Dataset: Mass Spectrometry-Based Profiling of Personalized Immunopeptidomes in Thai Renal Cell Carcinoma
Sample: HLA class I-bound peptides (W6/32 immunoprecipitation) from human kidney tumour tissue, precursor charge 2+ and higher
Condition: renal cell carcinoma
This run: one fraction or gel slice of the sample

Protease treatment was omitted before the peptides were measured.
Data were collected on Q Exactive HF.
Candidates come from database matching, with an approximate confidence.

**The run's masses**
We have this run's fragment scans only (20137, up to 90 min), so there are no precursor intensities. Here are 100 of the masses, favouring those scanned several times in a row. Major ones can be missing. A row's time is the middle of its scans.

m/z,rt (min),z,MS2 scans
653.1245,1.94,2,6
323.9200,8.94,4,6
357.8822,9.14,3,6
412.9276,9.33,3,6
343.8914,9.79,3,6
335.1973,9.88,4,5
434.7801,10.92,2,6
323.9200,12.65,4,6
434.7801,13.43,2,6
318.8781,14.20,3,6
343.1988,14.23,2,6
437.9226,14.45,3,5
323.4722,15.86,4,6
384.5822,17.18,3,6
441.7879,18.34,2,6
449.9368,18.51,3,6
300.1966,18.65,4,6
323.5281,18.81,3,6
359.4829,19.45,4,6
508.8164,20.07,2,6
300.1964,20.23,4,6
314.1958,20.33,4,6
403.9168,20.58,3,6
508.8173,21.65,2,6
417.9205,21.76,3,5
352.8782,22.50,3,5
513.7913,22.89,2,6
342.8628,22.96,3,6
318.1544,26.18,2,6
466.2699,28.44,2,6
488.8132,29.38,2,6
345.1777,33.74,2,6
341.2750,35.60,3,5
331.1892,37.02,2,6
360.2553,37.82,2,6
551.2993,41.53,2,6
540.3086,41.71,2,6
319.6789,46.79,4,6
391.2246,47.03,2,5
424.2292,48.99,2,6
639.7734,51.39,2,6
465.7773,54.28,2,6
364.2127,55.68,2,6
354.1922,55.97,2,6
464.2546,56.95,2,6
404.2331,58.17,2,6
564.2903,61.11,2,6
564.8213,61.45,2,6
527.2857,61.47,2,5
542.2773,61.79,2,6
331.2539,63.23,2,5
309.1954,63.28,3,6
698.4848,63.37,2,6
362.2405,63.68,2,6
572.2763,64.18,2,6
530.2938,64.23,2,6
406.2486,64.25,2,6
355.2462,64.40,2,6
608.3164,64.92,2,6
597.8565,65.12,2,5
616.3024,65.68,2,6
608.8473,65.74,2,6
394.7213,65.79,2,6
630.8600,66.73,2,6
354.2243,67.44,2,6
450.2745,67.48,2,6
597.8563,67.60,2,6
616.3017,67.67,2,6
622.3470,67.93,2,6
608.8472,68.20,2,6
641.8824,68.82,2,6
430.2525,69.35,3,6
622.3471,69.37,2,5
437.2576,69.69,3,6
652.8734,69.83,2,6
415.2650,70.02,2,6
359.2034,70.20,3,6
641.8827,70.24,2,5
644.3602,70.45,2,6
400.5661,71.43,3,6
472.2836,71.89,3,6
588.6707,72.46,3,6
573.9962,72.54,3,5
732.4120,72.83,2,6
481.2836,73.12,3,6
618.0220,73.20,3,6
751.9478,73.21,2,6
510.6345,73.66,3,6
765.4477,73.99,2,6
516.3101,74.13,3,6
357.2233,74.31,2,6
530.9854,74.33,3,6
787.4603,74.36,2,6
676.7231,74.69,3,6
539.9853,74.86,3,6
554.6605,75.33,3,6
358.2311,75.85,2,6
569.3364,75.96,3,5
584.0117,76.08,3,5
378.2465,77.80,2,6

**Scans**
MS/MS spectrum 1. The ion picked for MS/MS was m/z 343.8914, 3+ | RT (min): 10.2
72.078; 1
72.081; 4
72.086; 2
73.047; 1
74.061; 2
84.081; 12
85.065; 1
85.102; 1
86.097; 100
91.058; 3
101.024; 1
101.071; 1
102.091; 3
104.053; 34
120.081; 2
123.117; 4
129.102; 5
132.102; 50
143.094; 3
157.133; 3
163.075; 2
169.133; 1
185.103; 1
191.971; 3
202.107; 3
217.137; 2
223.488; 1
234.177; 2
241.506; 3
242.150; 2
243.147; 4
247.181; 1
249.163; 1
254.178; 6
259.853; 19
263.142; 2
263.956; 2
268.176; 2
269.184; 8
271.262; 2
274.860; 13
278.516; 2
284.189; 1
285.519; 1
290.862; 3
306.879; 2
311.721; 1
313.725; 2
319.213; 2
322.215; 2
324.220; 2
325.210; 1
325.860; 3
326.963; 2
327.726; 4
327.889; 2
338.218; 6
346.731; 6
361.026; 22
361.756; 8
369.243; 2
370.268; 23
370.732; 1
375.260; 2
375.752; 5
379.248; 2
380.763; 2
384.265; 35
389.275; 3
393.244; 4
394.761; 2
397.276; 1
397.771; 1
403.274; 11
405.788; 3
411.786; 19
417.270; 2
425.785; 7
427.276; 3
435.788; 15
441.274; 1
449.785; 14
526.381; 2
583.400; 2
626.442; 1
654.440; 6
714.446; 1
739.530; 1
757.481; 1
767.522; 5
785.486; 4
Ranked matches:
  KRLKGALML [very likely, 95%]
From: Apoptotic chromatin condensation inducer in the nucleus (ACIN1, Q9UKV3)
Fragment annotation: 84.081 [immonium K-NH3] | 86.097 [immonium L/I] | 104.053 [immonium M] | 132.102 [y_1] | 242.150 [internal GAL] | 263.142 [y_2] | 268.176 [b_2-NH3] | 319.213 [b_6-NH3++] | 327.726 [b_6++] | 338.218 [precursor-NH3+++] | 375.260 [b_7-H2O++] | 375.752 [b_7-NH3++] | 384.265 [b_7++] | 441.274 [b_8-NH3++] | 449.785 [b_8++] | 526.381 [b_4] | 583.400 [b_5] | 626.442 [a_6] | 654.440 [b_6] | 739.530 [a_7] | 767.522 [b_7]

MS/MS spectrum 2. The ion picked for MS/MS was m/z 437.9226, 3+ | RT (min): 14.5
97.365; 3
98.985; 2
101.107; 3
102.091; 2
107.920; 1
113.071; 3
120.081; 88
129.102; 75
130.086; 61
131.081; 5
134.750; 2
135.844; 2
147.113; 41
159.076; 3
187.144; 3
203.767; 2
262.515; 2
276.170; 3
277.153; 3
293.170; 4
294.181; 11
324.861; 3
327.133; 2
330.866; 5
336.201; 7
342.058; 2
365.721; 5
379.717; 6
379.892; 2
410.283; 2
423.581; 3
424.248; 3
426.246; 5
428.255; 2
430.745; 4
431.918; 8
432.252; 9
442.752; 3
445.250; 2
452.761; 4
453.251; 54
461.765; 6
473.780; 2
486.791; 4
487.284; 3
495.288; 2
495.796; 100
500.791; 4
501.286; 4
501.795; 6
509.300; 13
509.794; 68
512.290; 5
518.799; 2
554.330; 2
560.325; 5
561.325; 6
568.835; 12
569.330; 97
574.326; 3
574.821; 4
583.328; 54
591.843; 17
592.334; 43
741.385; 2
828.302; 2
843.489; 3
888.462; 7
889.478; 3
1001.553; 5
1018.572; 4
Ranked matches:
  GTIRSRSFIFK [near certain, 99%]
From: Dual adapter for phosphotyrosine and 3-phosphotyrosine and 3-phosphoinositide (DAPP1, Q9UN19)
Fragment annotation: 101.107 [immonium K] | 120.081 [immonium F] | 129.102 [y_1-H2O] | 130.086 [y_1-NH3] | 131.081 [a_2] | 147.113 [y_1] | 159.076 [b_2] | 276.170 [y_2-H2O] | 277.153 [y_2-NH3] | 294.181 [y_2] | 336.201 [b_6++] | 379.717 [b_7++] | 431.918 [precursor-H2O+++] | 432.252 [precursor-H2O+++ M+1] | 442.752 [y_7++] | 453.251 [b_8++] | 500.791 [b_9-H2O++] | 509.794 [b_9++] | 512.290 [y_8-NH3++] | 554.330 [y_4] | 568.835 [y_9-NH3++] | 574.326 [b_10-H2O++] | 583.328 [b_10++] | 888.462 [b_8-NH3] | 1001.553 [b_9-NH3] | 1018.572 [b_9]

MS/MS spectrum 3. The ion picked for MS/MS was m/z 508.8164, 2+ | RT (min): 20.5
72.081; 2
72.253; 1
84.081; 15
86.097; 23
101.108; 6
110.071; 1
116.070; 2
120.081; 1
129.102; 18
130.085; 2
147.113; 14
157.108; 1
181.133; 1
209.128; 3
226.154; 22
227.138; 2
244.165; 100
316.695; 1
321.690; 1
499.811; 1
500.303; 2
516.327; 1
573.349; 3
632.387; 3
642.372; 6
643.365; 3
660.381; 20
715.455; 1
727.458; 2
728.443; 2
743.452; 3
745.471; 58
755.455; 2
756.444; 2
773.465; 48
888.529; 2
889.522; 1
Ranked matches:
  RLFVGSIPK [near certain, 99%]
From: Heterogeneous nuclear ribonucleoprotein R (HNRNPR, O43390) (or a close relative)
Fragment annotation: 72.081 [immonium V] | 84.081 [immonium K-NH3] | 86.097 [immonium L/I] | 101.108 [immonium K] | 120.081 [immonium F] | 129.102 [y_1-H2O] | 130.085 [y_1-NH3] | 147.113 [y_1] | 226.154 [y_2-H2O] | 227.138 [y_2-NH3] | 244.165 [y_2] | 321.690 [b_6-H2O++] | 499.811 [precursor-H2O++] | 500.303 [precursor-NH3++] | 516.327 [b_4] | 573.349 [b_5] | 632.387 [a_6] | 642.372 [b_6-H2O] | 660.381 [b_6] | 745.471 [a_7] | 755.455 [b_7-H2O] | 756.444 [b_7-NH3] | 773.465 [b_7]

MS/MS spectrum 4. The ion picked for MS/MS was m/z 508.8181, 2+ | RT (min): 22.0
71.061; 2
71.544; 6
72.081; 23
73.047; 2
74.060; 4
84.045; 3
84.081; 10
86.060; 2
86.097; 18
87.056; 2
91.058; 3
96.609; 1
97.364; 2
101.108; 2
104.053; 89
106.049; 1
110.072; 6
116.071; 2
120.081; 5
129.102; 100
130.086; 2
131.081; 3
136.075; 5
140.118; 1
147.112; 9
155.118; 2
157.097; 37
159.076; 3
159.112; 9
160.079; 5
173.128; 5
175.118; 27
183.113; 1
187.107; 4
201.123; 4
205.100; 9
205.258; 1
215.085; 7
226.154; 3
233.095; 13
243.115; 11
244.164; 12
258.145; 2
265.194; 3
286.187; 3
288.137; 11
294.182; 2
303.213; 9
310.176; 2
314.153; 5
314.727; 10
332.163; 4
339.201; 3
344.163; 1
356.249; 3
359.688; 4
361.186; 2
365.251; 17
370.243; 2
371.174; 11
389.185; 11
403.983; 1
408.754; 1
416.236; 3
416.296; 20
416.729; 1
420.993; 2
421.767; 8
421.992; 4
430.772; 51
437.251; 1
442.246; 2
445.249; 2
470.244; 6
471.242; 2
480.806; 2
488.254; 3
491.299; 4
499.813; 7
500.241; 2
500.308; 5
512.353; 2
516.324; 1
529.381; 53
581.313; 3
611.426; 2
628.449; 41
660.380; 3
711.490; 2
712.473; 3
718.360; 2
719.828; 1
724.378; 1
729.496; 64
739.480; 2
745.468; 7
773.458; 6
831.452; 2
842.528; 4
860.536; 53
Ranked matches:
  GVMTVLIKR [near certain, 99%]
From: Heat shock cognate 71 kDa protein (HSPA8, P11142)
Fragment annotation: 72.081 [immonium V] | 74.060 [immonium T] | 84.081 [immonium K-NH3] | 86.097 [immonium L/I] | 101.108 [immonium K] | 104.053 [immonium M] | 129.102 [a_2] | 157.097 [b_2] | 173.128 [internal TV-CO] | 175.118 [y_1] | 183.113 [internal TV-H2O] | 201.123 [internal TV] | 205.100 [internal MT-CO] | 215.085 [internal MT-H2O] | 233.095 [internal MT] | 265.194 [y_4++] | 286.187 [y_2-NH3] | 288.137 [b_3] | 303.213 [y_2] | 314.153 [internal VMT-H2O] | 314.727 [y_5++] | 332.163 [internal VMT] | 356.249 [y_6-H2O++] | 365.251 [y_6++] | 371.174 [b_4-H2O] | 389.185 [b_4] | 416.296 [y_3] | 430.772 [y_7++] | 445.249 [internal MTVL] | 470.244 [b_5-H2O] | 488.254 [b_5] | 499.813 [precursor-H2O++] | 500.308 [precursor-NH3++] | 512.353 [y_4-NH3] | 529.381 [y_4] | 611.426 [y_5-NH3] | 628.449 [y_5] | 711.490 [y_6-H2O] | 712.473 [y_6-NH3] | 729.496 [y_6] | 860.536 [y_7]

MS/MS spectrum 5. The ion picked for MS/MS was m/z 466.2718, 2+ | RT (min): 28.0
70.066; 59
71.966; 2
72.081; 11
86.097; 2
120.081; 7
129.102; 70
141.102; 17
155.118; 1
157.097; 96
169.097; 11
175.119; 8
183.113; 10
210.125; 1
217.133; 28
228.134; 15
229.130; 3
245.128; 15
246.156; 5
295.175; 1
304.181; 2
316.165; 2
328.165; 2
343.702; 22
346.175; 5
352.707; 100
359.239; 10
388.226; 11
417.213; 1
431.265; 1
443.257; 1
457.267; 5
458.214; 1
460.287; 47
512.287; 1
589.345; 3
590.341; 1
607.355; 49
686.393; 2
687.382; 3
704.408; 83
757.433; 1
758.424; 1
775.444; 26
Ranked matches:
  GVAPFTIAR [near certain, 99%]
From: Collagen alpha-3(VI) chain (COL6A3, P12111)
Fragment annotation: 70.066 [immonium P] | 72.081 [immonium V] | 86.097 [immonium L/I] | 120.081 [immonium F] | 129.102 [a_2] | 141.102 [internal AP-CO] | 157.097 [b_2] | 169.097 [internal AP] | 175.119 [y_1] | 210.125 [b_3-H2O] | 217.133 [internal PF-CO] | 228.134 [b_3] | 229.130 [y_2-NH3] | 245.128 [internal PF] | 246.156 [y_2] | 295.175 [y_5-H2O++] | 304.181 [y_5++] | 316.165 [internal APF] | 328.165 [internal PFT-H2O] | 343.702 [y_6-H2O++] | 346.175 [internal PFT] | 352.707 [y_6++] | 359.239 [y_3] | 388.226 [y_7++] | 417.213 [internal APFT] | 443.257 [y_4-NH3] | 457.267 [precursor-H2O++] | 460.287 [y_4] | 589.345 [y_5-H2O] | 607.355 [y_5] | 687.382 [y_6-NH3] | 704.408 [y_6] | 758.424 [y_7-NH3] | 775.444 [y_7]

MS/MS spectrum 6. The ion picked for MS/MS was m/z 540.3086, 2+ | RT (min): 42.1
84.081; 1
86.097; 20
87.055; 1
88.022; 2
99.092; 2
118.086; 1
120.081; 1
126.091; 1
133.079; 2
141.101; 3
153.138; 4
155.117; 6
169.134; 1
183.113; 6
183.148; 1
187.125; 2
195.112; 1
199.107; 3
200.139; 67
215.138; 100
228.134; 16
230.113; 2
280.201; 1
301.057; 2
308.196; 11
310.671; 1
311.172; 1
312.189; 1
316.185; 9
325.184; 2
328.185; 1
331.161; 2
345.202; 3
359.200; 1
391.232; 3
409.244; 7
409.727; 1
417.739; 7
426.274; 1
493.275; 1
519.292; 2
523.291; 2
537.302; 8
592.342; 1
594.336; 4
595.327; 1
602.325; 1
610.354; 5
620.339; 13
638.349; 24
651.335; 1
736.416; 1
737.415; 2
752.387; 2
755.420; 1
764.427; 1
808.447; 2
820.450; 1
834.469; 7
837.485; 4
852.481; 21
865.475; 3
Ranked matches:
  NIPPLTQTPV [very likely, 95%]
From: Beta-casein (CSN2, P02666, Bos taurus), a common contaminant
Fragment annotation: 86.097 [immonium L/I] | 87.055 [a_1] | 118.086 [y_1] | 195.112 [internal PP] | 199.107 [internal TP] | 200.139 [a_2] | 215.138 [y_2] | 228.134 [b_2] | 230.113 [internal TQ] | 308.196 [internal IPP] | 312.189 [internal PLT] | 316.185 [y_3] | 325.184 [b_3] | 331.161 [internal TQT] | 409.244 [internal PPLT] | 537.302 [internal PPLTQ] | 638.349 [internal PPLTQT] | 737.415 [y_7-H2O] | 755.420 [y_7] | 764.427 [b_7] | 834.469 [y_8-H2O] | 837.485 [a_8] | 852.481 [y_8] | 865.475 [b_8]

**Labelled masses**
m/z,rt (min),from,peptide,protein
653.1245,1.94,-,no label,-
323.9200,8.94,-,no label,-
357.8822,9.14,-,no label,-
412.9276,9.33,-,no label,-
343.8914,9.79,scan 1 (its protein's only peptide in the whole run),KRLKGALML,ACIN1 (rests on one peptide)
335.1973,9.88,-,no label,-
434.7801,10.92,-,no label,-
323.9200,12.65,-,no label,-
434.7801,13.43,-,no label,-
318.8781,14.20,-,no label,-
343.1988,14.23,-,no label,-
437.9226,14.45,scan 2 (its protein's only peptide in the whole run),GTIRSRSFIFK,DAPP1 (rests on one peptide)
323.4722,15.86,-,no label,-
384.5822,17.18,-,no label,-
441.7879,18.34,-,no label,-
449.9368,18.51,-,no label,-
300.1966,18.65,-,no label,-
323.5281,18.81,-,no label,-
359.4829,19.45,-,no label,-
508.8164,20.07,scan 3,RLFVGSIPK,HNRNPR (or a close relative)
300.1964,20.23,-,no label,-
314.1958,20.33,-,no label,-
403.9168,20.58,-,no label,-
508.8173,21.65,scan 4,GVMTVLIKR,HSPA8
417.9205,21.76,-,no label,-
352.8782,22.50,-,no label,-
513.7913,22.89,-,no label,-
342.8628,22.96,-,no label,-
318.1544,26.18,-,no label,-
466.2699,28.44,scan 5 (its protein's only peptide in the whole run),GVAPFTIAR,COL6A3 (rests on one peptide)
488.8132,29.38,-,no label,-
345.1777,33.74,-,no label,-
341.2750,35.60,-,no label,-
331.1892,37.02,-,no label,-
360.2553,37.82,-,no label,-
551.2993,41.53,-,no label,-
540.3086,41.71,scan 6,NIPPLTQTPV,"CSN2 of Bos taurus, a contaminant"
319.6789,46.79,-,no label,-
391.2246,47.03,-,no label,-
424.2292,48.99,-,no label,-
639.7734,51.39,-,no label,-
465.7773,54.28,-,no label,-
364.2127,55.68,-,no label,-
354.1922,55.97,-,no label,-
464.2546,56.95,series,"likely an ethoxylated polymer, one of a series with steps of C2H4O",-
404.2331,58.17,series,"likely an ethoxylated polymer, one of a series with steps of C2H4O",-
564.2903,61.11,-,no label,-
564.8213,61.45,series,"likely an ethoxylated polymer, one of a series with steps of C2H4O",-
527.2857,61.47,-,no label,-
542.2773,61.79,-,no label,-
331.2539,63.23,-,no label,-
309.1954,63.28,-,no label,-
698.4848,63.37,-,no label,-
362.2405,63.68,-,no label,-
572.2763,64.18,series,"likely an ethoxylated polymer, one of a series with steps of C2H4O",-
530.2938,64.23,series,"likely an ethoxylated polymer, one of a series with steps of C2H4O",-
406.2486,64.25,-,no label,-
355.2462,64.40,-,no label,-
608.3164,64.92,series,"likely an ethoxylated polymer, one of a series with steps of C2H4O",-
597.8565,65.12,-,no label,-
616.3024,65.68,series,"likely an ethoxylated polymer, one of a series with steps of C2H4O",-
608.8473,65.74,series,"likely an ethoxylated polymer, one of a series with steps of C2H4O",-
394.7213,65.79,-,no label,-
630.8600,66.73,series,"likely an ethoxylated polymer, one of a series with steps of C2H4O",-
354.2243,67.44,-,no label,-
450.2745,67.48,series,"likely an ethoxylated polymer, one of a series with steps of C2H4O",-
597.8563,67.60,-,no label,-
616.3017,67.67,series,"likely an ethoxylated polymer, one of a series with steps of C2H4O",-
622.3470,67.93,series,"likely an ethoxylated polymer, one of a series with steps of C2H4O",-
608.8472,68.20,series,"likely an ethoxylated polymer, one of a series with steps of C2H4O",-
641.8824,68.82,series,"likely an ethoxylated polymer, one of a series with steps of C2H4O",-
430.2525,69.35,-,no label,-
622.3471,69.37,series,"likely an ethoxylated polymer, one of a series with steps of C2H4O",-
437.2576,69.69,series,"likely an ethoxylated polymer, one of a series with steps of C2H4O",-
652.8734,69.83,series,"likely an ethoxylated polymer, one of a series with steps of C2H4O",-
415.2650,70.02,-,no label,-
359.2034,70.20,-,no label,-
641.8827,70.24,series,"likely an ethoxylated polymer, one of a series with steps of C2H4O",-
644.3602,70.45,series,"likely an ethoxylated polymer, one of a series with steps of C2H4O",-
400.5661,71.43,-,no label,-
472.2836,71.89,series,"likely an ethoxylated polymer, one of a series with steps of C2H4O",-
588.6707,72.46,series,"likely an ethoxylated polymer, one of a series with steps of C2H4O",-
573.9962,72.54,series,"likely an ethoxylated polymer, one of a series with steps of C2H4O",-
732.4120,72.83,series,"likely an ethoxylated polymer, one of a series with steps of C2H4O",-
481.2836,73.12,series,"likely an ethoxylated polymer, one of a series with steps of C2H4O",-
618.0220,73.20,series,"likely an ethoxylated polymer, one of a series with steps of C2H4O",-
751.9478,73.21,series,"likely an ethoxylated polymer, one of a series with steps of C2H4O",-
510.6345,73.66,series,"likely an ethoxylated polymer, one of a series with steps of C2H4O",-
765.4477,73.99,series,"likely an ethoxylated polymer, one of a series with steps of C2H4O",-
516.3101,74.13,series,"likely an ethoxylated polymer, one of a series with steps of C2H4O",-
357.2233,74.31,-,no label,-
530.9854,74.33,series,"likely an ethoxylated polymer, one of a series with steps of C2H4O",-
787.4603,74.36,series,"likely an ethoxylated polymer, one of a series with steps of C2H4O",-
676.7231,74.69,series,"likely an ethoxylated polymer, one of a series with steps of C2H4O",-
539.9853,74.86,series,"likely an ethoxylated polymer, one of a series with steps of C2H4O",-
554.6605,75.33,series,"likely an ethoxylated polymer, one of a series with steps of C2H4O",-
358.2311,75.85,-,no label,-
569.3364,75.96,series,"likely an ethoxylated polymer, one of a series with steps of C2H4O",-
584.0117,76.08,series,"likely an ethoxylated polymer, one of a series with steps of C2H4O",-
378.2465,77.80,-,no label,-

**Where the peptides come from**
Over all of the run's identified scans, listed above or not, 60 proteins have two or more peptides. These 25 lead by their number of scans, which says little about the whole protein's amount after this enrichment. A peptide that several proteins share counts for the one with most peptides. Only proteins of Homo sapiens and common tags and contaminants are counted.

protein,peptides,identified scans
"Heat shock cognate 71 kDa protein (HSPA8, P11142)",3,15
"Albumin (ALB, P02769, Bos taurus), a common contaminant",6,10
"Histone H3.1 (H3C1, P68431) (or a close relative)",2,9
"Fibrinogen gamma chain (FGG, P02679)",4,8
"Endoplasmic reticulum chaperone BiP (HSPA5, P11021)",2,8
"Histone H2A type 1-B/E (H2AC4, P04908) (or a close relative)",4,7
"Double-stranded RNA-binding protein Staufen homolog 1 (STAU1, O95793)",3,7
"Beta-casein (CSN2, P02666, Bos taurus), a common contaminant",3,7
"Heterogeneous nuclear ribonucleoprotein R (HNRNPR, O43390) (or a close relative)",2,7
"Ras GTPase-activating-like protein IQGAP1 (IQGAP1, P46940)",2,7
"Eukaryotic initiation factor 4A-I (EIF4A1, P60842)",3,6
"Immunoglobulin heavy constant gamma 1 (IGHG1, P01857) (or a close relative)",3,6
"Alpha-actinin-4 (ACTN4, O43707)",2,6
"Tyrosine-protein kinase JAK2 (JAK2, O60674)",2,6
"L-lactate dehydrogenase A chain (LDHA, P00338)",2,6
"Plasmanylethanolamine desaturase 1 (PEDS1, A5PLL7)",2,6
"E3 ubiquitin-protein ligase RNF213 (RNF213, Q63HN8)",3,5
"Probable phospholipid-transporting ATPase IIB (ATP9B, O43861) (or a close relative)",3,5
"Basement membrane-specific heparan sulfate proteoglycan core protein (HSPG2, P98160)",3,5
"Protein transport protein Sec31A (SEC31A, O94979)",2,5
"Proteasome subunit beta type-3 (PSMB3, P49720)",2,5
"Putative inactive carbonic anhydrase 5B-like protein (CA5BP1, Q8WTZ4)",2,5
"Cytoplasmic dynein 1 heavy chain 1 (DYNC1H1, Q14204)",2,5
"HIG1 domain family member 1A, mitochondrial (HIGD1A, Q9Y241)",2,5
"SEC14-like protein 1 (SEC14L1, Q92503)",2,5